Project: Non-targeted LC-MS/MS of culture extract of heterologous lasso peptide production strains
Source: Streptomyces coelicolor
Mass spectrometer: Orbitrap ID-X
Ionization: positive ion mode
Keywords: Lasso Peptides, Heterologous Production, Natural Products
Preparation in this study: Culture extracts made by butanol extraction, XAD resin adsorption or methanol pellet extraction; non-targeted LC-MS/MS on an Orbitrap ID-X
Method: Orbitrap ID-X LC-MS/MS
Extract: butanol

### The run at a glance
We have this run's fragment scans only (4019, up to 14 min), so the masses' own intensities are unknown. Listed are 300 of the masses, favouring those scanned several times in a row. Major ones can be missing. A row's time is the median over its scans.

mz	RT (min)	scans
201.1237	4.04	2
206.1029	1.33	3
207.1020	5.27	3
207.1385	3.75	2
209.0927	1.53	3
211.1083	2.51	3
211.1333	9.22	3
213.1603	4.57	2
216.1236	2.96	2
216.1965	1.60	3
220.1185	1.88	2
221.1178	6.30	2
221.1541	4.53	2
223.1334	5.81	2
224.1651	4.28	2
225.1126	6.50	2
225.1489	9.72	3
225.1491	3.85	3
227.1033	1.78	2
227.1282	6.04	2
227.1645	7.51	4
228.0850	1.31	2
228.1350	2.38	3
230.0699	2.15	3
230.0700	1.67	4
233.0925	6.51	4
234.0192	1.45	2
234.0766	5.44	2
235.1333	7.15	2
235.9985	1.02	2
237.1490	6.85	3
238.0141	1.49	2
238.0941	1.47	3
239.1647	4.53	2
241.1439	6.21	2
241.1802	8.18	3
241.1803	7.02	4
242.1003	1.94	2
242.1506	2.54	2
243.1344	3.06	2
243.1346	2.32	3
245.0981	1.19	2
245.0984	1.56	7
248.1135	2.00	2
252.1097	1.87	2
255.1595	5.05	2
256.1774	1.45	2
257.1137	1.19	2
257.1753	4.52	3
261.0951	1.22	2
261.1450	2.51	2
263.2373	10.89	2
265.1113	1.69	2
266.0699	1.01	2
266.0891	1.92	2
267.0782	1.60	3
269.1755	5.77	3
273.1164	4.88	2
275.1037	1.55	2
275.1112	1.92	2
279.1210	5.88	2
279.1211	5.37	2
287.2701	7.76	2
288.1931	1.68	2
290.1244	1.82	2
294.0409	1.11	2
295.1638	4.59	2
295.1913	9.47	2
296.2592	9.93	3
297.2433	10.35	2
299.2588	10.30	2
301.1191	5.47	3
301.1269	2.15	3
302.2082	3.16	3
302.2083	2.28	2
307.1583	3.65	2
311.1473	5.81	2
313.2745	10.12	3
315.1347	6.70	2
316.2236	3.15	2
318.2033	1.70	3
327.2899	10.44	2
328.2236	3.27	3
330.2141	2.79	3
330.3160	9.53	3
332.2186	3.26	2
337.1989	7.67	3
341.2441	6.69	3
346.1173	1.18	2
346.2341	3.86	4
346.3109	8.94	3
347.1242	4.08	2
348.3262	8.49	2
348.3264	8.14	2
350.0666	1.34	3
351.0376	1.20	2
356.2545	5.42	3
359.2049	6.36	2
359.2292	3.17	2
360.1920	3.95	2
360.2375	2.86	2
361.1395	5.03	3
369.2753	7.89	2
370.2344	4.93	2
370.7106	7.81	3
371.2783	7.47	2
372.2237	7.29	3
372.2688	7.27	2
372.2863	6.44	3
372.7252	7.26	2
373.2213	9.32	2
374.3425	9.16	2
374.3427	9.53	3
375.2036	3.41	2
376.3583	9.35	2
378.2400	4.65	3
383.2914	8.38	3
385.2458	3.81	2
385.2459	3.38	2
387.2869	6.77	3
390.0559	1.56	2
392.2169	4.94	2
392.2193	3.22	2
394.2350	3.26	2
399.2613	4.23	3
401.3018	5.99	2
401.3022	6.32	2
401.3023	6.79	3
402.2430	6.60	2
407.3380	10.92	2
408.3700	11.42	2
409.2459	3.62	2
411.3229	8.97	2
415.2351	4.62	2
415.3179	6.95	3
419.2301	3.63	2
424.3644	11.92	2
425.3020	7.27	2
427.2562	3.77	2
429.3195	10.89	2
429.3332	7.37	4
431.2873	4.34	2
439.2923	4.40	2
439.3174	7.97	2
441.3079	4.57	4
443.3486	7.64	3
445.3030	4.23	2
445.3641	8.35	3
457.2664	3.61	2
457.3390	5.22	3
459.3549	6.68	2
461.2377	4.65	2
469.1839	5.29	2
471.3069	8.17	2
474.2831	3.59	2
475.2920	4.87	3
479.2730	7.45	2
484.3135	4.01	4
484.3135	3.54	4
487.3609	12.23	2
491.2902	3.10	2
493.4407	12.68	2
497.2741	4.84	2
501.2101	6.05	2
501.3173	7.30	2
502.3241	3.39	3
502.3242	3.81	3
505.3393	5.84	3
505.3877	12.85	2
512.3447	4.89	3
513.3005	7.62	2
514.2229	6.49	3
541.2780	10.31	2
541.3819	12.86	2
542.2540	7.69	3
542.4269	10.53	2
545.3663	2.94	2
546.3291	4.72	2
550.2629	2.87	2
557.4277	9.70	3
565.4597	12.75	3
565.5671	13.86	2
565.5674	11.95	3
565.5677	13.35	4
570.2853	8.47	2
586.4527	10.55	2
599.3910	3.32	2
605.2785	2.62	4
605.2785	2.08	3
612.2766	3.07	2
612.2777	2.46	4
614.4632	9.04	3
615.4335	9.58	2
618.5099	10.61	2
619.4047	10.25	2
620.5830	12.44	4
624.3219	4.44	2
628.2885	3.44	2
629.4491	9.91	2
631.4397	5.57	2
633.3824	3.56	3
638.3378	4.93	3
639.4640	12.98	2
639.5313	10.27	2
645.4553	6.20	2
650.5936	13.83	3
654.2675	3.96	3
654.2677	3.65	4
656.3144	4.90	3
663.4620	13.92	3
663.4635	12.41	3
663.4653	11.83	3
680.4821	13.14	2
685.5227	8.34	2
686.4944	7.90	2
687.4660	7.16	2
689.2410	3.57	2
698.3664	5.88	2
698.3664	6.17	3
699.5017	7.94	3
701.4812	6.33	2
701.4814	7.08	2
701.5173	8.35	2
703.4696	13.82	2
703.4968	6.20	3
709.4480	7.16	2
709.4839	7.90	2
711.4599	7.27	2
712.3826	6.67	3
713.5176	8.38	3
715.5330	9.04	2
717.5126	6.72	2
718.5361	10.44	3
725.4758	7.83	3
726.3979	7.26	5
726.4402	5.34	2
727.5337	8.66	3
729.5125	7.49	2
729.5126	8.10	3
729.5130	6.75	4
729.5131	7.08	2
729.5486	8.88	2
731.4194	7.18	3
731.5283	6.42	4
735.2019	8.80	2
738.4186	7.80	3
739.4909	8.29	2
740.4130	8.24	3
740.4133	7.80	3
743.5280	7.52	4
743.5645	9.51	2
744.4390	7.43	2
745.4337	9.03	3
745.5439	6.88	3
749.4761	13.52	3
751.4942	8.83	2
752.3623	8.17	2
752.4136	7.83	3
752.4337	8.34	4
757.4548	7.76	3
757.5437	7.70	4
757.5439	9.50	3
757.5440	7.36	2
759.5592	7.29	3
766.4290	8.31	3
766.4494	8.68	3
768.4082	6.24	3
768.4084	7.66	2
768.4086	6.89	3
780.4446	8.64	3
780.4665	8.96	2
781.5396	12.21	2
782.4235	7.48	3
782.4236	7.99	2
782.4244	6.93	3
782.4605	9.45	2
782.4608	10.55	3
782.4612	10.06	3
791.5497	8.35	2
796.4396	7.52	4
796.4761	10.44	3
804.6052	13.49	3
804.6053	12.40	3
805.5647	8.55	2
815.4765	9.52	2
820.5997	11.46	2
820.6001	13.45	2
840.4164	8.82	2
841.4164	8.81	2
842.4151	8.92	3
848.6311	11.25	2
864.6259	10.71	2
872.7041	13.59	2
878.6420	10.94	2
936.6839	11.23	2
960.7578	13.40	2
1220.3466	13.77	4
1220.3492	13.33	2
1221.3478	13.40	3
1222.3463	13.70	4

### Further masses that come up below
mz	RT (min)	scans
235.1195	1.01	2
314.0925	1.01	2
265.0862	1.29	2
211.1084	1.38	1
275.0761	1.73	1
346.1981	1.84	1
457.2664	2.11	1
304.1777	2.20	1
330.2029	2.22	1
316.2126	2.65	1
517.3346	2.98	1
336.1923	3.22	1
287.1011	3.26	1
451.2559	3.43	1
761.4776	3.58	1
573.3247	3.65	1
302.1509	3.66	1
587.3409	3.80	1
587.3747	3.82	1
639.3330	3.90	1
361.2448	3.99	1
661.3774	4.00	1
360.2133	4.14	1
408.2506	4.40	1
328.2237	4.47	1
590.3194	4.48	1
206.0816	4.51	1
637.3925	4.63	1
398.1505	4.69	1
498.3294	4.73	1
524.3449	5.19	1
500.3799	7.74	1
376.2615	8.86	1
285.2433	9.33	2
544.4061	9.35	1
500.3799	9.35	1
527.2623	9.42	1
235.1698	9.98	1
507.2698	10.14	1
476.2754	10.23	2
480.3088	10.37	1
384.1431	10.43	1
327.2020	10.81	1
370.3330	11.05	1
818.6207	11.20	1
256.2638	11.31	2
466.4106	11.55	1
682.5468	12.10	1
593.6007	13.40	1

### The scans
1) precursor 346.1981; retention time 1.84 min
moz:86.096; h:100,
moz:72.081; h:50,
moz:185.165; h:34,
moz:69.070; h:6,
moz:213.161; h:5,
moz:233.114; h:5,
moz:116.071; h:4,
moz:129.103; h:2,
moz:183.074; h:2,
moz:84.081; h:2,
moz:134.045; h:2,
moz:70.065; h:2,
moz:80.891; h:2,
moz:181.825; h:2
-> [M+H]+ of C15H27N3O6; a weak lead is Leu-Asp-Val, CC(C)CC(N)C(=O)NC(CC(=O)O)C(=O)NC(C(=O)O)C(C)C or something close to it. Likely class: Polypeptides.
Annotated peaks: 69.070 = C5H9+; 72.081 = C4H10N+; 86.096 = C5H12N+; 185.165 = C10H21N2O+; 213.161 = C11H21N2O2+; 233.114 = C9H17N2O5+

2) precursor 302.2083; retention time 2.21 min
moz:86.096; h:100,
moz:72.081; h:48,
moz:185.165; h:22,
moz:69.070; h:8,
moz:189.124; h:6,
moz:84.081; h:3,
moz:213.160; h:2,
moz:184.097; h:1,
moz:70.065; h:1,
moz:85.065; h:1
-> [M+H]+ of C14H27N3O4; a weak lead is Ile-Val-Ala, CCC(C)C(N)C(=O)NC(C(=O)NC(C)C(=O)O)C(C)C or something close to it. Likely class: Polypeptides.
Chance of each structure for C14H27N3O4 [M+H]+: 0.24 Ile-Val-Ala, CCC(C)C(N)C(=O)NC(C(=O)NC(C)C(=O)O)C(C)C; 0.04 Val-Ile-Ala, CCC(C)C(NC(=O)C(N)C(C)C)C(=O)NC(C)C(=O)O; 0.03 Leu-Val-Ala, CC(C)CC(N)C(=O)NC(C(=O)NC(C)C(=O)O)C(C)C; 0.69 none of these
Annotated peaks: 69.070 = C5H9+; 72.081 = C4H10N+; 86.096 = C5H12N+; 185.165 = C10H21N2O+; 189.124 = C8H17N2O3+

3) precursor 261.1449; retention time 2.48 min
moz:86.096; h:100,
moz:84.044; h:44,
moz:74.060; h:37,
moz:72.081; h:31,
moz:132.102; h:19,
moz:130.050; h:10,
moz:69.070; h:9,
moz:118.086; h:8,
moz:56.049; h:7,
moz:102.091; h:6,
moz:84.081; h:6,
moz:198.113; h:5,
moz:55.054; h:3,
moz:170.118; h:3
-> Formula C11H20N2O5, ion [M+H]+. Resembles gamma-Glutamylleucine (CC(C)CC(N=C(O)CCC(N)C(=O)O)C(=O)O) but not peak for peak; possibly an isomer. Class: Organic acids and derivatives / Carboxylic acids and derivatives.
Annotated peaks: 56.049 = C3H6N+; 84.044 = C4H6NO+; 86.096 = C5H12N+; 130.050 = C5H8NO3+; 132.102 = C6H14NO2+; 170.118 = C9H16NO2+ (loss of C2H5NO3); 198.113 = C10H16NO3+ (loss of CH5NO2)

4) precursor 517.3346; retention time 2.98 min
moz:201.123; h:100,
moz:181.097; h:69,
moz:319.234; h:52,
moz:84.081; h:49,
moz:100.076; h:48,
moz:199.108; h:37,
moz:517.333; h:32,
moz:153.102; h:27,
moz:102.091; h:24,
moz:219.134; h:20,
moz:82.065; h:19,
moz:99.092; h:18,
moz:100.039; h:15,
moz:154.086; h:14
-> [M+H]+ of C23H44N6O7; a weak lead is abloxime / IC202C, NCCCCCN(O)C(=O)CCC(=O)NCCCCCN(O)C(=O)CCC(=O)NCCCCC=NO or something close to it.
Chance of each structure for C23H44N6O7 [M+H]+: 0.21 abloxime / IC202C, NCCCCCN(O)C(=O)CCC(=O)NCCCCCN(O)C(=O)CCC(=O)NCCCCC=NO; 0.79 none of these
Annotated peaks: 82.065 = C5H8N+; 84.081 = C5H10N+; 99.092 = C5H11N2+; 100.039 = C4H6NO2+; 100.076 = C5H10NO+; 102.091 = C5H12NO+; 153.102 = C8H13N2O+; 154.086 = C8H12NO2+; 181.097 = C9H13N2O2+; 199.108 = C9H15N2O3+; 201.123 = C9H17N2O3+; 219.134 = C9H19N2O4+; 319.234 = C14H31N4O4+; 517.333 = C23H45N6O7+ (precursor)

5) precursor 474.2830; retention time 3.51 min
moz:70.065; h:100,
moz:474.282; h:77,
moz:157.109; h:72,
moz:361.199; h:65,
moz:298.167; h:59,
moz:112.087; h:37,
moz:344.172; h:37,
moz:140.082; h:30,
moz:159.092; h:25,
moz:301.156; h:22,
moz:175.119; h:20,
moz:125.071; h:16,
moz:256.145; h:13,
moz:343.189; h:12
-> [M+H]+ of C23H35N7O4; a weak lead is CCC(C)C(NC(=O)C(Cc1c[nH]c2ccccc12)NC(=O)C(N)CCCN=C(N)N)C(=O)O or something close to it. Likely class: Polypeptides.
Annotated peaks: 70.065 = C4H8N+; 112.087 = C5H10N3+; 125.071 = C6H9N2O+; 140.082 = C6H10N3O+; 157.109 = C6H13N4O+; 159.092 = C10H11N2+; 175.119 = C6H15N4O2+; 256.145 = C15H18N3O+; 298.167 = C16H20N5O+; 301.156 = C20H19N3+•; 343.189 = C17H23N6O2+; 344.172 = C17H22N5O3+; 361.199 = C17H25N6O3+; 474.282 = C23H36N7O4+ (precursor)

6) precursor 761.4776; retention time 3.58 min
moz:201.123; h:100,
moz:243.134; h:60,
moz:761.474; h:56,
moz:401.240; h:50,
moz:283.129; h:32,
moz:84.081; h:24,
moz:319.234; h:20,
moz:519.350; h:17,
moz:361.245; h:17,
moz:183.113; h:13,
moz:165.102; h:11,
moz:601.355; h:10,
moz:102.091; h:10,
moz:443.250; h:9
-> Tentatively CC(=O)N(O)CCCCCNC(=O)CCC(=O)N(O)CCCCCNC(=O)CCC(=O)N(O)CCCCCNC(=O)CCC(=O)N(O)CCCCCN (C34H64N8O11, [M+H]+).
Chance of each structure for C34H64N8O11 [M+H]+: 0.70 CC(=O)N(O)CCCCCNC(=O)CCC(=O)N(O)CCCCCNC(=O)CCC(=O)N(O)CCCCCNC(=O)CCC(=O)N(O)CCCCCN; 0.05 NCCCCCN(O)C(=O)CCC(=O)NCCCCCN(O)C(=O)CCC(=O)NCCCCCN(O)C(=O)CCC(=O)NCCCCCNC(=O)CO; 0.25 none of these
Annotated peaks: 84.081 = C5H10N+; 102.091 = C5H12NO+; 165.102 = C9H13N2O+; 183.113 = C9H15N2O2+; 201.123 = C9H17N2O3+; 243.134 = C11H19N2O4+; 361.245 = C16H33N4O5+; 519.350 = C23H47N6O7+; 601.355 = C27H49N6O9+; 761.474 = C34H65N8O11+ (precursor)

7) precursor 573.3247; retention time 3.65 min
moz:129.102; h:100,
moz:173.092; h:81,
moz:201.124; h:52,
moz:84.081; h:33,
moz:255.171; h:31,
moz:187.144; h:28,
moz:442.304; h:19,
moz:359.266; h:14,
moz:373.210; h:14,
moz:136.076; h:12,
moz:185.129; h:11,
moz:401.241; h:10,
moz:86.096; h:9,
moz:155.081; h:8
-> Likely O=C1CCC(=O)N(O)CCCCCNC(=O)CCC(=O)N(O)CCCCNC(=O)CCC(=O)N(O)CCCCN1 or a close isomer (C25H44N6O9, [M+H]+).
Chance of each structure for C25H44N6O9 [M+H]+: 0.43 O=C1CCC(=O)N(O)CCCCCNC(=O)CCC(=O)N(O)CCCCNC(=O)CCC(=O)N(O)CCCCN1; 0.57 none of these
Annotated peaks: 84.081 = C5H10N+; 86.096 = C5H12N+; 129.102 = C6H13N2O+; 136.076 = C8H10NO+; 155.081 = C7H11N2O2+; 173.092 = C7H13N2O3+; 185.129 = C9H17N2O2+; 187.144 = C9H19N2O2+; 201.124 = C9H17N2O3+; 255.171 = C13H23N2O3+; 359.266 = C17H35N4O4+; 373.210 = C18H31NO7+•; 401.241 = C18H33N4O6+

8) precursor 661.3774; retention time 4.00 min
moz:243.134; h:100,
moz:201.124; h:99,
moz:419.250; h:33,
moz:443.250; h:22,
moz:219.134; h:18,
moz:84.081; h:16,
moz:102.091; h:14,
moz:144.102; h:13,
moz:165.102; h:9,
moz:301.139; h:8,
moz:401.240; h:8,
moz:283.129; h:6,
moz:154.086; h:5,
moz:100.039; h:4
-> Tentatively N-Succinyldesferrioxamine B, CC(=O)N(O)CCCCCNC(=O)CCC(=O)N(O)CCCCCNC(=O)CCC(=O)N(O)CCCCCNC(=O)CCC(=O)O (C29H52N6O11, [M+H]+). Likely class: Fatty Acyls.
Chance of each structure for C29H52N6O11 [M+H]+: 0.51 N-Succinyldesferrioxamine B, CC(=O)N(O)CCCCCNC(=O)CCC(=O)N(O)CCCCCNC(=O)CCC(=O)N(O)CCCCCNC(=O)CCC(=O)O; 0.49 none of these
Annotated peaks: 84.081 = C5H10N+; 100.039 = C4H6NO2+; 102.091 = C5H12NO+; 144.102 = C7H14NO2+; 154.086 = C8H12NO2+; 165.102 = C9H13N2O+; 201.124 = C9H17N2O3+; 219.134 = C9H19N2O4+; 243.134 = C11H19N2O4+; 283.129 = C13H19N2O5+; 301.139 = C13H21N2O6+; 419.250 = C18H35N4O7+

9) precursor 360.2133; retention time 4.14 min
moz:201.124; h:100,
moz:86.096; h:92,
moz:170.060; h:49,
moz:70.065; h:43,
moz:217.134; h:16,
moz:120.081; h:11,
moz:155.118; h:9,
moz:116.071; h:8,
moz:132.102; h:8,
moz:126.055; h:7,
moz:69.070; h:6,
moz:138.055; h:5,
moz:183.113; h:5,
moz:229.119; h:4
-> [M+H]+ of C16H29N3O6; a weak lead is Asp-Ile-Ile, CCC(C)C(NC(=O)C(NC(=O)C(N)CC(=O)O)C(C)CC)C(=O)O or something close to it.
Annotated peaks: 69.070 = C5H9+; 70.065 = C4H8N+; 86.096 = C5H12N+; 116.071 = C5H10NO2+; 120.081 = C8H10N+; 126.055 = C6H8NO2+; 132.102 = C6H14NO2+; 138.055 = C7H8NO2+; 155.118 = C8H15N2O+; 170.060 = C11H8NO+; 183.113 = C9H15N2O2+; 201.124 = C9H17N2O3+; 217.134 = C13H17N2O+; 229.119 = C10H17N2O4+

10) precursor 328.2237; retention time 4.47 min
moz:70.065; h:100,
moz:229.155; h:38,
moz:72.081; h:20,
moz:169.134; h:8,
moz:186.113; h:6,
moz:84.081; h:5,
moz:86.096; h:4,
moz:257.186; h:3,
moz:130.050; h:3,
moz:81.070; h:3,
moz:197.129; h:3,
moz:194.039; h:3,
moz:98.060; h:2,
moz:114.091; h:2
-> [M+H]+ of C16H29N3O4; a weak lead is Diprotin B, CC(C)CC(NC(=O)C1CCCN1C(=O)C(N)C(C)C)C(=O)O or something close to it. Likely class: Carboxylic acids and derivatives.
Chance of each structure for C16H29N3O4 [M+H]+: 0.30 Diprotin B, CC(C)CC(NC(=O)C1CCCN1C(=O)C(N)C(C)C)C(=O)O; 0.11 CCC(C)C(NC(=O)C1CCCN1C(=O)C(N)C(C)C)C(=O)O; 0.59 none of these
Annotated peaks: 70.065 = C4H8N+; 72.081 = C4H10N+; 84.081 = C5H10N+; 86.096 = C5H12N+; 169.134 = C9H17N2O+; 186.113 = C9H16NO3+; 229.155 = C11H21N2O3+ (loss of C5H9NO)

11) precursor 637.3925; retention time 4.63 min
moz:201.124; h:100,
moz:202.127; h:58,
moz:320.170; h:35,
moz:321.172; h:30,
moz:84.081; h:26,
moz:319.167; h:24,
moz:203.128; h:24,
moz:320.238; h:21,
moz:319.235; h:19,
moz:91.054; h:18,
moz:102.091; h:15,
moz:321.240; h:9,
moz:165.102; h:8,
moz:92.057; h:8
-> [M+H]+ of C31H52N6O8, probably legonoxamine A, NCCCCCN(O)C(=O)CCC(=O)NCCCCCN(O)C(=O)CCC(=O)NCCCCCN(O)C(=O)Cc1ccccc1.
Chance of each structure for C31H52N6O8 [M+H]+: 0.75 legonoxamine A, NCCCCCN(O)C(=O)CCC(=O)NCCCCCN(O)C(=O)CCC(=O)NCCCCCN(O)C(=O)Cc1ccccc1; 0.25 none of these
Annotated peaks: 84.081 = C5H10N+; 91.054 = C7H7+ benzyl/tropylium; 102.091 = C5H12NO+; 165.102 = C9H13N2O+; 201.124 = C9H17N2O3+; 319.235 = C14H31N4O4+; 320.170 = C14H26NO7+; 320.238 = C23H30N+; 321.172 = C19H21N4O+

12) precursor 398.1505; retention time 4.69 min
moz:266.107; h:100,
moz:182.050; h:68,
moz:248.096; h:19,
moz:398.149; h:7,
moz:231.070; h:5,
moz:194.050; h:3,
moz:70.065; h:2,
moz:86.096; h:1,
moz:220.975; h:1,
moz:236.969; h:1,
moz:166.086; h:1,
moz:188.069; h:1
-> [M+H]+ of C16H23N5O5S, probably 2-Methylthioribosyl-trans-zeatin, CSc1nc(NCC=C(C)CO)c2ncn(C3OC(CO)C(O)C3O)c2n1.
Chance of each structure for C16H23N5O5S [M+H]+: 0.71 2-Methylthioribosyl-trans-zeatin, CSc1nc(NCC=C(C)CO)c2ncn(C3OC(CO)C(O)C3O)c2n1; 0.29 none of these
Annotated peaks: 182.050 = C6H8N5S+; 231.070 = C11H11N4S+; 248.096 = C11H14N5S+; 266.107 = C11H16N5OS+; 398.149 = C16H24N5O5S+ (precursor)

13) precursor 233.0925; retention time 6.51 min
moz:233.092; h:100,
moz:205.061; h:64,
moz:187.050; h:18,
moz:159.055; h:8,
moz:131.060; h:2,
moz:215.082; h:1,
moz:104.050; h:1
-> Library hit: nalidixic acid; C12H12N2O3; [M+H]+; CCn1cc(C(=O)O)c(=O)c2ccc(C)nc21.
Annotated peaks: 104.050 = C7H6N+; 131.060 = C8H7N2+; 159.055 = C9H7N2O+ (loss of C3H6O2); 187.050 = C10H7N2O2+ (loss of C2H6O); 205.061 = C10H9N2O3+ (loss of C2H4); 215.082 = C12H11N2O2+ (loss of H2O); 233.092 = C12H13N2O3+ (precursor)

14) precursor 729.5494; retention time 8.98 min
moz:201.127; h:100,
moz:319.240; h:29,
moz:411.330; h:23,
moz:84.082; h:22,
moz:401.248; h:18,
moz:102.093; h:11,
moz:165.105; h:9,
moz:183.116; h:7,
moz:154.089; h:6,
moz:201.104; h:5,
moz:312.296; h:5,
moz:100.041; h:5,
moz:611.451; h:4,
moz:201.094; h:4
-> [M+H]+ of C37H72N6O8; a weak lead is CCCCCCCCCCCCCC(=O)N(O)CCCCCNC(=O)CCC(=O)N(O)CCCCCNC(=O)CCC(=O)N(O)CCCCCN or something close to it.
Annotated peaks: 183.116 = C14H15+; 201.127 = C14H17O+; 401.248 = C28H33O2+; 411.330 = C17H43N6O5+

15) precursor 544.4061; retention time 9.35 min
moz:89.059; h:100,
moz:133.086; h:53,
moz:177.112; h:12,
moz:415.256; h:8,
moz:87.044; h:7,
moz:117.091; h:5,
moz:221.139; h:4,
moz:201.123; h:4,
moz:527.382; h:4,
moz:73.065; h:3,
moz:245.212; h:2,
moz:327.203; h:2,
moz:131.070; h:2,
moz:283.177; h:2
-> Tentatively CCCCCCCCOCCOCCOCCOCCOCCOCCOCCOCCOCCO (C26H54O10, [M+NH4]+). Likely class: Organooxygen compounds.
Chance of each structure for C26H54O10 [M+NH4]+: 0.66 CCCCCCCCOCCOCCOCCOCCOCCOCCOCCOCCOCCO; 0.04 CCCCC(CC)COCCOCCOCCOCCOCCOCCOCCOCCOCCO; 0.30 none of these
Annotated peaks: 87.044 = C4H7O2+; 89.059 = C4H9O2+; 117.091 = C6H13O2+; 133.086 = C6H13O3+; 177.112 = C8H17O4+; 221.139 = C10H21O5+

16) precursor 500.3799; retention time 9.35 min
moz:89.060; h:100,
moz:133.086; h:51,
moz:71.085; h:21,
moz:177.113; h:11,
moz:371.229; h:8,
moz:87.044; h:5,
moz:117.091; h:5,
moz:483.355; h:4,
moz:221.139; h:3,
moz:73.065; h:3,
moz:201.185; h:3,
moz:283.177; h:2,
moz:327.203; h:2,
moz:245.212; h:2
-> Tentatively CCCCCCCCOCCOCCOCCOCCOCCOCCOCCOCCO (C24H50O9, [M+NH4]+). Likely class: Organooxygen compounds.
Chance of each structure for C24H50O9 [M+NH4]+: 0.65 CCCCCCCCOCCOCCOCCOCCOCCOCCOCCOCCO; 0.35 none of these
Annotated peaks: 71.085 = C5H11+; 87.044 = C4H7O2+; 89.060 = C4H9O2+; 117.091 = C6H13O2+; 133.086 = C6H13O3+; 177.113 = C8H17O4+; 371.229 = C16H35O9+; 483.355 = C24H51O9+ (loss of NH3)

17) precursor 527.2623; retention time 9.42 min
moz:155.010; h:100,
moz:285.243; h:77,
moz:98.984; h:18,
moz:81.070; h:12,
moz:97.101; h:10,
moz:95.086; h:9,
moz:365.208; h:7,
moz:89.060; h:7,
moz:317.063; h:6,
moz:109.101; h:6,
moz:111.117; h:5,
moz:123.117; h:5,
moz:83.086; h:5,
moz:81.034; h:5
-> A weak lead: LPI 14:0, C23H45O12P, [M+H-H2O]+.
Annotated peaks: 81.034 = C5H5O+; 81.070 = C6H9+; 83.086 = C6H11+; 89.060 = C4H9O2+; 95.086 = C7H11+; 97.101 = C7H13+; 98.984 = H4O4P+; 109.101 = C8H13+; 111.117 = C8H15+; 123.117 = C9H15+; 155.010 = C3H8O5P+; 285.243 = C17H33O3+; 317.063 = C9H18O10P+; 365.208 = C17H34O6P+

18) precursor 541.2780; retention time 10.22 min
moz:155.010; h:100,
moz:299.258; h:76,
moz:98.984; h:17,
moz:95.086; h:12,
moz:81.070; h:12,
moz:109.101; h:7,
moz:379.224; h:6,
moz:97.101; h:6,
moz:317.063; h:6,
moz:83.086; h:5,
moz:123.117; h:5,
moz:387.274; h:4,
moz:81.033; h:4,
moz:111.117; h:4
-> A weak lead: LPI 15:0, C24H47O12P, [M+H-H2O]+.
Annotated peaks: 81.070 = C6H9+; 83.086 = C6H11+; 95.086 = C7H11+; 97.101 = C7H13+; 98.984 = H4O4P+; 109.101 = C8H13+; 123.117 = C9H15+; 155.010 = C3H8O5P+; 299.258 = C18H35O3+; 317.063 = C9H18O10P+; 379.224 = C18H36O6P+; 387.274 = C21H39O6+

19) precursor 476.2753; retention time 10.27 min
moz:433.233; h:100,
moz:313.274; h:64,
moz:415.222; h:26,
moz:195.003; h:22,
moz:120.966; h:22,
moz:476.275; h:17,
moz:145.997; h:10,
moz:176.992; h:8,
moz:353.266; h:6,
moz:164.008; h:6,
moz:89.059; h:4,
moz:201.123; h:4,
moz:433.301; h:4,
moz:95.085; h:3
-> LPE 16:0, C21H44NO7P, [M+Na]+ (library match).
Annotated peaks: 145.997 = C2H6NNaO3P+; 164.008 = C2H8NNaO4P+; 176.992 = C3H7NaO5P+; 195.003 = C3H9NaO6P+; 313.274 = C19H37O3+; 353.266 = C19H38NaO4+; 415.222 = C19H37NaO6P+ (loss of C2H7NO); 433.233 = C19H39NaO7P+ (loss of C2H5N); 476.275 = C21H44NNaO7P+ (precursor)

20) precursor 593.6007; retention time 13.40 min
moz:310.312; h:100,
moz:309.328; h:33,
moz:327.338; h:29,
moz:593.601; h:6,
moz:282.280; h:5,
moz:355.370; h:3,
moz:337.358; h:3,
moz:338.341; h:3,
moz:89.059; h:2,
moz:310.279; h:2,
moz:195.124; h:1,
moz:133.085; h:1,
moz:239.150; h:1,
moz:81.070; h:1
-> Likely CCCCCCCCCCCCCCCCCC(=O)NCCNC(=O)CCCCCCCCCCCCCCCCC or a close isomer (C38H76N2O2, [M+H]+). Likely class: Fatty Acyls.
Annotated peaks: 282.280 = C18H36NO+; 309.328 = C20H41N2+; 310.312 = C20H40NO+; 327.338 = C20H43N2O+; 593.601 = C38H77N2O2+ (precursor)

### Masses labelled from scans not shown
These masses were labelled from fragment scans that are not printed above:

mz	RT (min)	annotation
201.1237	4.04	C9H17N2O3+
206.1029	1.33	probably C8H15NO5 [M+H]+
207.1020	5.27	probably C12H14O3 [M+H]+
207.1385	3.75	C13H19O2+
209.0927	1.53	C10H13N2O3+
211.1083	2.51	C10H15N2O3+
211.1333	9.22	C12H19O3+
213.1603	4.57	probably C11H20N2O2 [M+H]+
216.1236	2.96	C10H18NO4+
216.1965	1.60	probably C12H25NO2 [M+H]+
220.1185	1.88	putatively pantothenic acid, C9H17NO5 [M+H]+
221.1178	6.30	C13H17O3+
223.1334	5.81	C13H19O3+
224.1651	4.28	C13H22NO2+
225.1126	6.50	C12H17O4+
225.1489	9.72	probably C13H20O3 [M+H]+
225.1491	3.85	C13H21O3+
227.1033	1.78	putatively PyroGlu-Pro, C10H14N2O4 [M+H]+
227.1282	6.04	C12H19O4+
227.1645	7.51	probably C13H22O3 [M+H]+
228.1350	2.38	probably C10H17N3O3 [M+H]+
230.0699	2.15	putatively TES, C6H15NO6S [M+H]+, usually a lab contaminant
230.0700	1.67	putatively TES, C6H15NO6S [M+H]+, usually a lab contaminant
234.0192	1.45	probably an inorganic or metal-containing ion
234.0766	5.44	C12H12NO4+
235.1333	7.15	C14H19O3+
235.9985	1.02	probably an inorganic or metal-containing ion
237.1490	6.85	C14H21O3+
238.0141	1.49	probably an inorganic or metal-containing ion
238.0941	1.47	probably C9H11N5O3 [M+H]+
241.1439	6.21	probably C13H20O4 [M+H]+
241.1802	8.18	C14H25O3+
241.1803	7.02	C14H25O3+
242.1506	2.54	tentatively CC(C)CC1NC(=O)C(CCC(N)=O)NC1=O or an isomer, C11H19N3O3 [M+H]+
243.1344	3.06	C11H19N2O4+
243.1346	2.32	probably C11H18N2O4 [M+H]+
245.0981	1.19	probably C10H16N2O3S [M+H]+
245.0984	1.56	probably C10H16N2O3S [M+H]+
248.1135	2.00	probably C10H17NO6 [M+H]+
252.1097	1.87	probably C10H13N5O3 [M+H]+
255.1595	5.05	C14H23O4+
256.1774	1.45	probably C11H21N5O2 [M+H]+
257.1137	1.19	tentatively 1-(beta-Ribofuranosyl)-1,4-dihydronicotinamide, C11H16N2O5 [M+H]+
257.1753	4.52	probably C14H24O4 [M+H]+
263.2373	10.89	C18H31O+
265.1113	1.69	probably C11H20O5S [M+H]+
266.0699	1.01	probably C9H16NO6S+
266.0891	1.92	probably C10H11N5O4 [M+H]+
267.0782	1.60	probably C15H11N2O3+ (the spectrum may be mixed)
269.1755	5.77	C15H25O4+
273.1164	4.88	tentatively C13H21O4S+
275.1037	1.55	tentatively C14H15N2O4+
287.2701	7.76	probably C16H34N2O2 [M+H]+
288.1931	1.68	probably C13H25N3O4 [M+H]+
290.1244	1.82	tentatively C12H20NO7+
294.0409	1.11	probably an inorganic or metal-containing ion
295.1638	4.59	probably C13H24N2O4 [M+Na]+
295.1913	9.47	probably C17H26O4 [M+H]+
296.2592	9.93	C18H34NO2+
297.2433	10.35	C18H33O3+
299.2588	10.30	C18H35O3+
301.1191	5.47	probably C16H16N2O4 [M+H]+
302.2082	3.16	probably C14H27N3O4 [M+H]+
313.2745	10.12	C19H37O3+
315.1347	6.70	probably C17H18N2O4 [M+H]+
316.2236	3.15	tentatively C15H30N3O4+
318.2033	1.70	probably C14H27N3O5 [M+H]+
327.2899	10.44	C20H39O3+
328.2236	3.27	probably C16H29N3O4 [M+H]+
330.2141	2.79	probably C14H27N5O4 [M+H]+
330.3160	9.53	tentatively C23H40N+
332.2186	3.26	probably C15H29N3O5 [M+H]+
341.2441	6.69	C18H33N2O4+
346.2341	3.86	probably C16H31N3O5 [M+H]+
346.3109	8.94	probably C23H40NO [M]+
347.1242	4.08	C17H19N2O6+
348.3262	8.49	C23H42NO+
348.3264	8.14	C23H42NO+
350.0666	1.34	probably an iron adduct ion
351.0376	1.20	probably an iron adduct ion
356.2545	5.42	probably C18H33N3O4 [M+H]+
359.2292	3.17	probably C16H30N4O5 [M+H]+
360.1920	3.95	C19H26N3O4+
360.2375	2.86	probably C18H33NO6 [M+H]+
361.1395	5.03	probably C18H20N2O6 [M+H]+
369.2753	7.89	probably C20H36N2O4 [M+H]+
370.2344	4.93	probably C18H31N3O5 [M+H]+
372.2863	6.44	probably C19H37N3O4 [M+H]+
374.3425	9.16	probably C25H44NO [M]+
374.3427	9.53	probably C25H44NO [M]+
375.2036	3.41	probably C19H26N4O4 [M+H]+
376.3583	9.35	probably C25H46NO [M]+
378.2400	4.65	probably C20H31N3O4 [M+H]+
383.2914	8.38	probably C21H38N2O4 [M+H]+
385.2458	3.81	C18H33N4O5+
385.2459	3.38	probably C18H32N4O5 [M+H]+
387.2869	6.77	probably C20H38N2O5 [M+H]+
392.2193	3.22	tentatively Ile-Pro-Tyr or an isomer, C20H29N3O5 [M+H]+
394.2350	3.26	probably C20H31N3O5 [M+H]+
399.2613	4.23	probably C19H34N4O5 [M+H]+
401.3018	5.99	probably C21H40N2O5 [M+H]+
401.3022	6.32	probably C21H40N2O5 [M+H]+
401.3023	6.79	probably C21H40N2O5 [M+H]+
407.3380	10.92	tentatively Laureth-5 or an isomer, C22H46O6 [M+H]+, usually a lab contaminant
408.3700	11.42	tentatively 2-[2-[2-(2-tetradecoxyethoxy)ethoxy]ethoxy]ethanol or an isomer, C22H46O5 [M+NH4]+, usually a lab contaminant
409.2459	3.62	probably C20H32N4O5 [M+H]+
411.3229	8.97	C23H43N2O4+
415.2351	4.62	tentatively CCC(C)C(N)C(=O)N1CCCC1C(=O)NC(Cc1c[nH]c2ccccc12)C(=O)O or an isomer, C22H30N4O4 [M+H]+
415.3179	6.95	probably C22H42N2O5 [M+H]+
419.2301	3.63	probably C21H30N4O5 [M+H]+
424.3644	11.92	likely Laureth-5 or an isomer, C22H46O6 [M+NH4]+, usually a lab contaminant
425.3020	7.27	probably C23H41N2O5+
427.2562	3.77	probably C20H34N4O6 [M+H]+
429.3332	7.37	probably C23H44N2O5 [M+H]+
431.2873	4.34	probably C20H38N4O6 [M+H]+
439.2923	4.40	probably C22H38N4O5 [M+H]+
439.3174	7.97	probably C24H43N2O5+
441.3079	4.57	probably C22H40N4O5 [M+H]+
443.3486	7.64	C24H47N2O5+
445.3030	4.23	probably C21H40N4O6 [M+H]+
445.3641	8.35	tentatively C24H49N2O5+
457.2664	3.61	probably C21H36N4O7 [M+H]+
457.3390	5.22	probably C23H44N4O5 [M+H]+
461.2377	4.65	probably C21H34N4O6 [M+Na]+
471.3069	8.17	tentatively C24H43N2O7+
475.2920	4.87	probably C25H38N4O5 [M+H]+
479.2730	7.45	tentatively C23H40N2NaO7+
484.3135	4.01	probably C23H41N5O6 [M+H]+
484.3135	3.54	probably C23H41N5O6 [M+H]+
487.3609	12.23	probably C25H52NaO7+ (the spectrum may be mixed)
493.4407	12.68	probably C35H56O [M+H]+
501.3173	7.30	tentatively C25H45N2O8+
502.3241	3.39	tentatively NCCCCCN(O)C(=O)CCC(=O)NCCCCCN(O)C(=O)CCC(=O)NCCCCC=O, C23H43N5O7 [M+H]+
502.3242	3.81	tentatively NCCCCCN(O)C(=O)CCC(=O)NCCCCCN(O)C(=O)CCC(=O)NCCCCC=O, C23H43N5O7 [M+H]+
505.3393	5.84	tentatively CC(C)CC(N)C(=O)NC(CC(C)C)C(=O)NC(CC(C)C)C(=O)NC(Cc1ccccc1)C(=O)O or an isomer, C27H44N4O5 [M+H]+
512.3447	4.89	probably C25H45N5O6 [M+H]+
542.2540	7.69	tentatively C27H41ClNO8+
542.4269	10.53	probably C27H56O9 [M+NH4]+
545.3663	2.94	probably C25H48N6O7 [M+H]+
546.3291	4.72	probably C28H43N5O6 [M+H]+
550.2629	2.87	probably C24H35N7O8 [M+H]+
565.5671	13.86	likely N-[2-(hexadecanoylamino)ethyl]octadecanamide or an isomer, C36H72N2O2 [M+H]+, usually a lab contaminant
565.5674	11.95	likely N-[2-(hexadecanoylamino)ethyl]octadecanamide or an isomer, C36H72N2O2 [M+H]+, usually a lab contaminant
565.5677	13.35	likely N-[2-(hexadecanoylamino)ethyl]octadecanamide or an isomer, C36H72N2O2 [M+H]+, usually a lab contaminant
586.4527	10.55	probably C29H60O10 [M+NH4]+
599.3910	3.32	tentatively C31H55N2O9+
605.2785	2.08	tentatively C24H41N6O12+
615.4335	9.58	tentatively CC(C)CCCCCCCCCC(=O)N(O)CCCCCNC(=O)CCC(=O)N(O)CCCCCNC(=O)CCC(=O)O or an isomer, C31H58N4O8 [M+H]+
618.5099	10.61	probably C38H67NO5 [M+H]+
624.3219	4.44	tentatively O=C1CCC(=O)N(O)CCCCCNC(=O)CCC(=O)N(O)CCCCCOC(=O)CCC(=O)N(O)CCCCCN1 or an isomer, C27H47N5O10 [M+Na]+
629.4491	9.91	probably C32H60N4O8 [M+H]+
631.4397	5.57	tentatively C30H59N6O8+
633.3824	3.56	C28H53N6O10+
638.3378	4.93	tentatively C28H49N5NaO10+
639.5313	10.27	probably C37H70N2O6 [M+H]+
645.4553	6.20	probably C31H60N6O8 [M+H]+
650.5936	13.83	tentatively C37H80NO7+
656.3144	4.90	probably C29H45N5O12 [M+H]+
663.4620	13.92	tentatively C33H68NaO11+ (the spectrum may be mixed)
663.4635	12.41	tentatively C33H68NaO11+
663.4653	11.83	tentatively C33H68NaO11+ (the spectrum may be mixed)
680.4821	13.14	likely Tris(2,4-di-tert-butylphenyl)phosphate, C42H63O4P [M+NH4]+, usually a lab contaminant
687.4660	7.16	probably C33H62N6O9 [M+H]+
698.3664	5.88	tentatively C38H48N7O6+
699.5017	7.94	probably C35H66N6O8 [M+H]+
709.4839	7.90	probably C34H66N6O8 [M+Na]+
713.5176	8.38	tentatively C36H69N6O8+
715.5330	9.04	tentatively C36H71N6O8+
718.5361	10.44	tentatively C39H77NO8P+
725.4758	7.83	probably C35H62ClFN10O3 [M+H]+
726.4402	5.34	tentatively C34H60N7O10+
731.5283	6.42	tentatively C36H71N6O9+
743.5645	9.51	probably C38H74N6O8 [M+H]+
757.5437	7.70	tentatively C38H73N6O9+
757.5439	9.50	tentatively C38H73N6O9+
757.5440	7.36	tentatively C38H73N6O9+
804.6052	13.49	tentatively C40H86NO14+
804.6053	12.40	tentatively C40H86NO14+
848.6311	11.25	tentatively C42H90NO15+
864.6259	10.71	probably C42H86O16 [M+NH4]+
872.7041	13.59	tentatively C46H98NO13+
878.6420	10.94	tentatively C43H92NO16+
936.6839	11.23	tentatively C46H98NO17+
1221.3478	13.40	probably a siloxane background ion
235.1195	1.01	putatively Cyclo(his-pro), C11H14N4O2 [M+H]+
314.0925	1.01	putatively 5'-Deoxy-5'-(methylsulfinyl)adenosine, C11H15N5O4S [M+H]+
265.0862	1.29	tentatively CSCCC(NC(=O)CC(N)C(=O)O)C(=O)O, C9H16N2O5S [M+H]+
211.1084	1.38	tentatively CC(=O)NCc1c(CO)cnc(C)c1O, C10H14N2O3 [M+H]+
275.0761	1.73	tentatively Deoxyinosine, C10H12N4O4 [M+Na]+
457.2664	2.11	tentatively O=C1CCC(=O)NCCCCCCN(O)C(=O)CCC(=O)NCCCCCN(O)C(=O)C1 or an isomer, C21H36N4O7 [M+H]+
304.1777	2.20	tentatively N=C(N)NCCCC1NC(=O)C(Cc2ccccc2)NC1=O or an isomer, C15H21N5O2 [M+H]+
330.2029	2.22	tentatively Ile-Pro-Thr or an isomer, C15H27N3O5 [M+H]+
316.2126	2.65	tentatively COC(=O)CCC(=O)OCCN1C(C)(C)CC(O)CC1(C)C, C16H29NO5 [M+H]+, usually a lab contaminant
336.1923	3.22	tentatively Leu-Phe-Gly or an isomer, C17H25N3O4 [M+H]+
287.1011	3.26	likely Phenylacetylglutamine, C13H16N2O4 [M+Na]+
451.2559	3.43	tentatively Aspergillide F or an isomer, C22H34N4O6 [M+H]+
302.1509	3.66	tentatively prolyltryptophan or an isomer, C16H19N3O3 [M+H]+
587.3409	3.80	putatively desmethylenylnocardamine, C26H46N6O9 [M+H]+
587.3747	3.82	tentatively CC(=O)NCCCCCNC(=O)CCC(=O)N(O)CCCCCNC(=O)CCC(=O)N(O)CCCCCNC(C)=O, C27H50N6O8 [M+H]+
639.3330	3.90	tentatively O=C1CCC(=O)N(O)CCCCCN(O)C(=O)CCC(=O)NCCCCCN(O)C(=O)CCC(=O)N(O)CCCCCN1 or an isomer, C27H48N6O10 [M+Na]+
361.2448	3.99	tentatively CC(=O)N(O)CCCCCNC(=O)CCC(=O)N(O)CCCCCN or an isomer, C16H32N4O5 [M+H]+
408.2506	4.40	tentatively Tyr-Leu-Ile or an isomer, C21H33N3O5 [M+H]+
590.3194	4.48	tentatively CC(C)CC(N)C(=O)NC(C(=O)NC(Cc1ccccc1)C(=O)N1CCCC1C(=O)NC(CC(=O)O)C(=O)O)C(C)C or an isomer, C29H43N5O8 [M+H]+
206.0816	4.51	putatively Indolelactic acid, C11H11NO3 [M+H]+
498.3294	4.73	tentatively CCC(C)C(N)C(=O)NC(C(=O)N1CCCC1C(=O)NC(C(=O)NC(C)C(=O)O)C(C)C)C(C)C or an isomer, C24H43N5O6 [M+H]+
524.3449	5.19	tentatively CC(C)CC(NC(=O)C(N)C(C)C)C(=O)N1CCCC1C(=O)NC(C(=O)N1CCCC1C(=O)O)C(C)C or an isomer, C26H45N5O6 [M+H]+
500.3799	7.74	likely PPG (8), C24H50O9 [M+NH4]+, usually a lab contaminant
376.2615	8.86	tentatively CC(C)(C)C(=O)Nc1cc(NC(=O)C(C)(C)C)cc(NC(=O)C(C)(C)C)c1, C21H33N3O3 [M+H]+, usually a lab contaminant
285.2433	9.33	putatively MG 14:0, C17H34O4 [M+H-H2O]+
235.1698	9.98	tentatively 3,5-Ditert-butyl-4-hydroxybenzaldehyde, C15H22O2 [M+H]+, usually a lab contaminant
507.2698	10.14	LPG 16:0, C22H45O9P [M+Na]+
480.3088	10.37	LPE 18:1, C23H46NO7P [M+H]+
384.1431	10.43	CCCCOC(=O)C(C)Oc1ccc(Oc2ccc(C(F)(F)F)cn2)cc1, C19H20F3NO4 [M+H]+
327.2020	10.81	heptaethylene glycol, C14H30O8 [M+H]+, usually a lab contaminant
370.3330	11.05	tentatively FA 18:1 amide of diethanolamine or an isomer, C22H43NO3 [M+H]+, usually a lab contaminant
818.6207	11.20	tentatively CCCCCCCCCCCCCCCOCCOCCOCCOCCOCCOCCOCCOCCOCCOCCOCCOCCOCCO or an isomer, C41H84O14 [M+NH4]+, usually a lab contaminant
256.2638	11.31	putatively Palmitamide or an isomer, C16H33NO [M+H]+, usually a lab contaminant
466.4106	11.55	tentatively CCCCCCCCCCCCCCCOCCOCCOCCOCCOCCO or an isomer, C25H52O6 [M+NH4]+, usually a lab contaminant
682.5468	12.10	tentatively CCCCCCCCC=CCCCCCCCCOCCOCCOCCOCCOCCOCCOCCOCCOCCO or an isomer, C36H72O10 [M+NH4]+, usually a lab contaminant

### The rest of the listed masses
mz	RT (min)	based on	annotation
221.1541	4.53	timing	probably [M+H-2H2O]+ of the molecule that gives 257.1753 (C14H24O4)
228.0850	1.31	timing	probably [M+Na]+ of the molecule that gives 206.1029 (C8H15NO5)
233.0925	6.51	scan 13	putatively nalidixic acid, C12H12N2O3 [M+H]+
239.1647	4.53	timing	probably [M+H-H2O]+ of the molecule that gives 257.1753 (C14H24O4)
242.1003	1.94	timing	probably [M+Na]+ of the molecule that gives 220.1185 (putatively pantothenic acid)
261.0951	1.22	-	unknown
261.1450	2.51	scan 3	tentatively gamma-Glutamylleucine or an isomer, C11H20N2O5 [M+H]+
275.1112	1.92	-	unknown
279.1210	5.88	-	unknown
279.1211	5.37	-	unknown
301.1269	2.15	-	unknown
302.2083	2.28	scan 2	tentatively Ile-Val-Ala or an isomer, C14H27N3O4 [M+H]+
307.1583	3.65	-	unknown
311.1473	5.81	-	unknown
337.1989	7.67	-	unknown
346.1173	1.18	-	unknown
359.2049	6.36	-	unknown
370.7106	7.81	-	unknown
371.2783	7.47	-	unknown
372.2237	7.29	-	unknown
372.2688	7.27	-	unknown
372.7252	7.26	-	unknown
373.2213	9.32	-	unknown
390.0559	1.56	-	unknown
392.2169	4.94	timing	probably [M+Na]+ of the molecule that gives 370.2344 (C18H31N3O5)
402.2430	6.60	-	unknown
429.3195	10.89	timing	probably [M+Na]+ of the molecule that gives 407.3380 (tentatively Laureth-5 or an isomer), usually a lab contaminant
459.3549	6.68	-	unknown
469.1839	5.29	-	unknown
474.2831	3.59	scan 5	tentatively CCC(C)C(NC(=O)C(Cc1c[nH]c2ccccc12)NC(=O)C(N)CCCN=C(N)N)C(=O)O or an isomer, C23H35N7O4 [M+H]+
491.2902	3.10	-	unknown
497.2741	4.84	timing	probably [M+Na]+ of the molecule that gives 475.2920 (C25H38N4O5)
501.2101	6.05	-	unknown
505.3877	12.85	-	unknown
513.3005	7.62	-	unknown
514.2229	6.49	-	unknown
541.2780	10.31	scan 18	tentatively LPI 15:0, C24H47O12P [M+H-H2O]+
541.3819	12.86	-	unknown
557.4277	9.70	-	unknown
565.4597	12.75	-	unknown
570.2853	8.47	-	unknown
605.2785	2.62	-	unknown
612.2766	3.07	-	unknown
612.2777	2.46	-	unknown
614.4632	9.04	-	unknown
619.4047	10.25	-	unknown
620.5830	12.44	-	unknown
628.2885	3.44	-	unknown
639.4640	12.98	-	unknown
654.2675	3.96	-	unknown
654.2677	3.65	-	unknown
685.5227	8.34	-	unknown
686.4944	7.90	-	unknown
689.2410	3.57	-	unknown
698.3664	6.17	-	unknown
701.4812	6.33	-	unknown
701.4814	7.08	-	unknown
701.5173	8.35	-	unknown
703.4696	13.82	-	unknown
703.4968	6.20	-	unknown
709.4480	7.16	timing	probably [M+Na]+ of the molecule that gives 687.4660 (C33H62N6O9)
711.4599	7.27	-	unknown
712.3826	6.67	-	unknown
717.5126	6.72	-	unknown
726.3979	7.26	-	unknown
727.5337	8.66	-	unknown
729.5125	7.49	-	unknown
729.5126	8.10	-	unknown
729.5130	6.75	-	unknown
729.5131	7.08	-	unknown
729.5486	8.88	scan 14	tentatively CCCCCCCCCCCCCC(=O)N(O)CCCCCNC(=O)CCC(=O)N(O)CCCCCNC(=O)CCC(=O)N(O)CCCCCN or an isomer, C37H72N6O8 [M+H]+
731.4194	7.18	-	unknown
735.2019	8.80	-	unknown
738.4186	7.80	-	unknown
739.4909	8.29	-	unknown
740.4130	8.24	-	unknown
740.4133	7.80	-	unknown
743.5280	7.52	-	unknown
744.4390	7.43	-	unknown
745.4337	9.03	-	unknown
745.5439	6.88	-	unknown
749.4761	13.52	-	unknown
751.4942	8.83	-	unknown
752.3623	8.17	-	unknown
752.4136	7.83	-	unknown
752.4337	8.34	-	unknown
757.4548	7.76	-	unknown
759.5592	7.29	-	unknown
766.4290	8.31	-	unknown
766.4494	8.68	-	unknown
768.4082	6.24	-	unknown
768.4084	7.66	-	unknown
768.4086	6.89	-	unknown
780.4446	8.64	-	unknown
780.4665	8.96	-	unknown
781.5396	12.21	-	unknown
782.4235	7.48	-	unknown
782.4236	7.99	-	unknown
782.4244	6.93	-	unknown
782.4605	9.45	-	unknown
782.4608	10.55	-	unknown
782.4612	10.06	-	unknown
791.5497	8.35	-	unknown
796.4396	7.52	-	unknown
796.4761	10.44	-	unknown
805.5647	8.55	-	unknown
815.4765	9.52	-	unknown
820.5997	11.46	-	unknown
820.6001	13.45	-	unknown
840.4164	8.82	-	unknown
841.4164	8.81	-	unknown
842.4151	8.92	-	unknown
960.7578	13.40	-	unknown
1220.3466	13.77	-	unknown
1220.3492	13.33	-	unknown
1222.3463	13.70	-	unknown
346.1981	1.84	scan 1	tentatively Leu-Asp-Val or an isomer, C15H27N3O6 [M+H]+
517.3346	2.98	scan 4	tentatively abloxime / IC202C or an isomer, C23H44N6O7 [M+H]+
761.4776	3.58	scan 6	tentatively CC(=O)N(O)CCCCCNC(=O)CCC(=O)N(O)CCCCCNC(=O)CCC(=O)N(O)CCCCCNC(=O)CCC(=O)N(O)CCCCCN, C34H64N8O11 [M+H]+
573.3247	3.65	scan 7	likely O=C1CCC(=O)N(O)CCCCCNC(=O)CCC(=O)N(O)CCCCNC(=O)CCC(=O)N(O)CCCCN1 or an isomer, C25H44N6O9 [M+H]+
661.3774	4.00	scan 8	tentatively N-Succinyldesferrioxamine B, C29H52N6O11 [M+H]+
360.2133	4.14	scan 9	tentatively Asp-Ile-Ile or an isomer, C16H29N3O6 [M+H]+
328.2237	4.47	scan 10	tentatively Diprotin B or an isomer, C16H29N3O4 [M+H]+
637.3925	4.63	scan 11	likely legonoxamine A, C31H52N6O8 [M+H]+
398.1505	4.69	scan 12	likely 2-Methylthioribosyl-trans-zeatin, C16H23N5O5S [M+H]+
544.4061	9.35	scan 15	tentatively CCCCCCCCOCCOCCOCCOCCOCCOCCOCCOCCOCCO, C26H54O10 [M+NH4]+, usually a lab contaminant
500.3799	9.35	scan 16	tentatively CCCCCCCCOCCOCCOCCOCCOCCOCCOCCOCCO, C24H50O9 [M+NH4]+, usually a lab contaminant
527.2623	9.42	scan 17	tentatively LPI 14:0, C23H45O12P [M+H-H2O]+
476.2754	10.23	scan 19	putatively LPE 16:0, C21H44NO7P [M+Na]+
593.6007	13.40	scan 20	likely CCCCCCCCCCCCCCCCCC(=O)NCCNC(=O)CCCCCCCCCCCCCCCCC or an isomer, C38H76N2O2 [M+H]+, usually a lab contaminant

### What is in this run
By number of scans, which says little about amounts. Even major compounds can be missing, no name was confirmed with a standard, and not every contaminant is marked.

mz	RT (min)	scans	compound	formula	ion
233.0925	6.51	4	putatively nalidixic acid	C12H12N2O3	[M+H]+
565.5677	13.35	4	likely N-[2-(hexadecanoylamino)ethyl]octadecanamide or an isomer, usually a lab contaminant	C36H72N2O2	[M+H]+
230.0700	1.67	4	putatively TES, usually a lab contaminant	C6H15NO6S	[M+H]+
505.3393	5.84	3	tentatively CC(C)CC(N)C(=O)NC(CC(C)C)C(=O)NC(CC(C)C)C(=O)NC(Cc1ccccc1)C(=O)O or an isomer	C27H44N4O5	[M+H]+
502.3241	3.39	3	tentatively NCCCCCN(O)C(=O)CCC(=O)NCCCCCN(O)C(=O)CCC(=O)NCCCCC=O	C23H43N5O7	[M+H]+
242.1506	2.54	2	tentatively CC(C)CC1NC(=O)C(CCC(N)=O)NC1=O or an isomer	C11H19N3O3	[M+H]+
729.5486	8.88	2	tentatively CCCCCCCCCCCCCC(=O)N(O)CCCCCNC(=O)CCC(=O)N(O)CCCCCNC(=O)CCC(=O)N(O)CCCCCN or an isomer	C37H72N6O8	[M+H]+
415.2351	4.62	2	tentatively CCC(C)C(N)C(=O)N1CCCC1C(=O)NC(Cc1c[nH]c2ccccc12)C(=O)O or an isomer	C22H30N4O4	[M+H]+
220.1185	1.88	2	putatively pantothenic acid	C9H17NO5	[M+H]+
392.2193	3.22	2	tentatively Ile-Pro-Tyr or an isomer	C20H29N3O5	[M+H]+
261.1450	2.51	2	tentatively gamma-Glutamylleucine or an isomer	C11H20N2O5	[M+H]+
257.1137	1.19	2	tentatively 1-(beta-Ribofuranosyl)-1,4-dihydronicotinamide	C11H16N2O5	[M+H]+
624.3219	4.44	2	tentatively O=C1CCC(=O)N(O)CCCCCNC(=O)CCC(=O)N(O)CCCCCOC(=O)CCC(=O)N(O)CCCCCN1 or an isomer	C27H47N5O10	[M+Na]+
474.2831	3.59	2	tentatively CCC(C)C(NC(=O)C(Cc1c[nH]c2ccccc12)NC(=O)C(N)CCCN=C(N)N)C(=O)O or an isomer	C23H35N7O4	[M+H]+
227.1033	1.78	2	putatively PyroGlu-Pro	C10H14N2O4	[M+H]+
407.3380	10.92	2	tentatively Laureth-5 or an isomer, usually a lab contaminant	C22H46O6	[M+H]+
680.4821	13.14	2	likely Tris(2,4-di-tert-butylphenyl)phosphate, usually a lab contaminant	C42H63O4P	[M+NH4]+
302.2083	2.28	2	tentatively Ile-Val-Ala or an isomer	C14H27N3O4	[M+H]+
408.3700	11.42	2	tentatively 2-[2-[2-(2-tetradecoxyethoxy)ethoxy]ethoxy]ethanol or an isomer, usually a lab contaminant	C22H46O5	[M+NH4]+
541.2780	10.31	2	tentatively LPI 15:0	C24H47O12P	[M+H-H2O]+
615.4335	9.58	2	tentatively CC(C)CCCCCCCCCC(=O)N(O)CCCCCNC(=O)CCC(=O)N(O)CCCCCNC(=O)CCC(=O)O or an isomer	C31H58N4O8	[M+H]+
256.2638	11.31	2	putatively Palmitamide or an isomer, usually a lab contaminant	C16H33NO	[M+H]+
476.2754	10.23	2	putatively LPE 16:0	C21H44NO7P	[M+Na]+
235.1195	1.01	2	putatively Cyclo(his-pro)	C11H14N4O2	[M+H]+
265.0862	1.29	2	tentatively CSCCC(NC(=O)CC(N)C(=O)O)C(=O)O	C9H16N2O5S	[M+H]+
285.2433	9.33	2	putatively MG 14:0	C17H34O4	[M+H-H2O]+
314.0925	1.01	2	putatively 5'-Deoxy-5'-(methylsulfinyl)adenosine	C11H15N5O4S	[M+H]+
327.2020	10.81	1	heptaethylene glycol, usually a lab contaminant	C14H30O8	[M+H]+
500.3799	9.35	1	tentatively CCCCCCCCOCCOCCOCCOCCOCCOCCOCCOCCO, usually a lab contaminant	C24H50O9	[M+NH4]+
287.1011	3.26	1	likely Phenylacetylglutamine	C13H16N2O4	[M+Na]+
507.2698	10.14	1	LPG 16:0	C22H45O9P	[M+Na]+
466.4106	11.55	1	tentatively CCCCCCCCCCCCCCCOCCOCCOCCOCCOCCO or an isomer, usually a lab contaminant	C25H52O6	[M+NH4]+
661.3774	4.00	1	tentatively N-Succinyldesferrioxamine B	C29H52N6O11	[M+H]+
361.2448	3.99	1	tentatively CC(=O)N(O)CCCCCNC(=O)CCC(=O)N(O)CCCCCN or an isomer	C16H32N4O5	[M+H]+
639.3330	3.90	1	tentatively O=C1CCC(=O)N(O)CCCCCN(O)C(=O)CCC(=O)NCCCCCN(O)C(=O)CCC(=O)N(O)CCCCCN1 or an isomer	C27H48N6O10	[M+Na]+
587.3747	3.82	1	tentatively CC(=O)NCCCCCNC(=O)CCC(=O)N(O)CCCCCNC(=O)CCC(=O)N(O)CCCCCNC(C)=O	C27H50N6O8	[M+H]+
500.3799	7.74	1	likely PPG (8), usually a lab contaminant	C24H50O9	[M+NH4]+
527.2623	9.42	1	tentatively LPI 14:0	C23H45O12P	[M+H-H2O]+
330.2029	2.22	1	tentatively Ile-Pro-Thr or an isomer	C15H27N3O5	[M+H]+
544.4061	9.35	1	tentatively CCCCCCCCOCCOCCOCCOCCOCCOCCOCCOCCOCCO, usually a lab contaminant	C26H54O10	[M+NH4]+
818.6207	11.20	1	tentatively CCCCCCCCCCCCCCCOCCOCCOCCOCCOCCOCCOCCOCCOCCOCCOCCOCCOCCO or an isomer, usually a lab contaminant	C41H84O14	[M+NH4]+
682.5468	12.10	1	tentatively CCCCCCCCC=CCCCCCCCCOCCOCCOCCOCCOCCOCCOCCOCCOCCO or an isomer, usually a lab contaminant	C36H72O10	[M+NH4]+
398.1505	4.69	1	likely 2-Methylthioribosyl-trans-zeatin	C16H23N5O5S	[M+H]+
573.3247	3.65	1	likely O=C1CCC(=O)N(O)CCCCCNC(=O)CCC(=O)N(O)CCCCNC(=O)CCC(=O)N(O)CCCCN1 or an isomer	C25H44N6O9	[M+H]+
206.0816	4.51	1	putatively Indolelactic acid	C11H11NO3	[M+H]+
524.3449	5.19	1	tentatively CC(C)CC(NC(=O)C(N)C(C)C)C(=O)N1CCCC1C(=O)NC(C(=O)N1CCCC1C(=O)O)C(C)C or an isomer	C26H45N5O6	[M+H]+
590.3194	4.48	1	tentatively CC(C)CC(N)C(=O)NC(C(=O)NC(Cc1ccccc1)C(=O)N1CCCC1C(=O)NC(CC(=O)O)C(=O)O)C(C)C or an isomer	C29H43N5O8	[M+H]+
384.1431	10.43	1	CCCCOC(=O)C(C)Oc1ccc(Oc2ccc(C(F)(F)F)cn2)cc1	C19H20F3NO4	[M+H]+
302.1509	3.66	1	tentatively prolyltryptophan or an isomer	C16H19N3O3	[M+H]+
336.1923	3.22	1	tentatively Leu-Phe-Gly or an isomer	C17H25N3O4	[M+H]+
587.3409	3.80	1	putatively desmethylenylnocardamine	C26H46N6O9	[M+H]+
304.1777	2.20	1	tentatively N=C(N)NCCCC1NC(=O)C(Cc2ccccc2)NC1=O or an isomer	C15H21N5O2	[M+H]+
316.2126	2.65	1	tentatively COC(=O)CCC(=O)OCCN1C(C)(C)CC(O)CC1(C)C, usually a lab contaminant	C16H29NO5	[M+H]+
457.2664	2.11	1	tentatively O=C1CCC(=O)NCCCCCCN(O)C(=O)CCC(=O)NCCCCCN(O)C(=O)C1 or an isomer	C21H36N4O7	[M+H]+
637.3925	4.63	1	likely legonoxamine A	C31H52N6O8	[M+H]+
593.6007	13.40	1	likely CCCCCCCCCCCCCCCCCC(=O)NCCNC(=O)CCCCCCCCCCCCCCCCC or an isomer, usually a lab contaminant	C38H76N2O2	[M+H]+
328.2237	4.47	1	tentatively Diprotin B or an isomer	C16H29N3O4	[M+H]+
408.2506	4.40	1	tentatively Tyr-Leu-Ile or an isomer	C21H33N3O5	[M+H]+
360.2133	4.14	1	tentatively Asp-Ile-Ile or an isomer	C16H29N3O6	[M+H]+
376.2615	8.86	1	tentatively CC(C)(C)C(=O)Nc1cc(NC(=O)C(C)(C)C)cc(NC(=O)C(C)(C)C)c1, usually a lab contaminant	C21H33N3O3	[M+H]+
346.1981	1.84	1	tentatively Leu-Asp-Val or an isomer	C15H27N3O6	[M+H]+
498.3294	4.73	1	tentatively CCC(C)C(N)C(=O)NC(C(=O)N1CCCC1C(=O)NC(C(=O)NC(C)C(=O)O)C(C)C)C(C)C or an isomer	C24H43N5O6	[M+H]+
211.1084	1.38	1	tentatively CC(=O)NCc1c(CO)cnc(C)c1O	C10H14N2O3	[M+H]+
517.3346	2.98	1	tentatively abloxime / IC202C or an isomer	C23H44N6O7	[M+H]+
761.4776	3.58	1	tentatively CC(=O)N(O)CCCCCNC(=O)CCC(=O)N(O)CCCCCNC(=O)CCC(=O)N(O)CCCCCNC(=O)CCC(=O)N(O)CCCCCN	C34H64N8O11	[M+H]+
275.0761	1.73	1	tentatively Deoxyinosine	C10H12N4O4	[M+Na]+
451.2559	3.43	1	tentatively Aspergillide F or an isomer	C22H34N4O6	[M+H]+
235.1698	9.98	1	tentatively 3,5-Ditert-butyl-4-hydroxybenzaldehyde, usually a lab contaminant	C15H22O2	[M+H]+
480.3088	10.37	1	LPE 18:1	C23H46NO7P	[M+H]+
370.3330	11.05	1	tentatively FA 18:1 amide of diethanolamine or an isomer, usually a lab contaminant	C22H43NO3	[M+H]+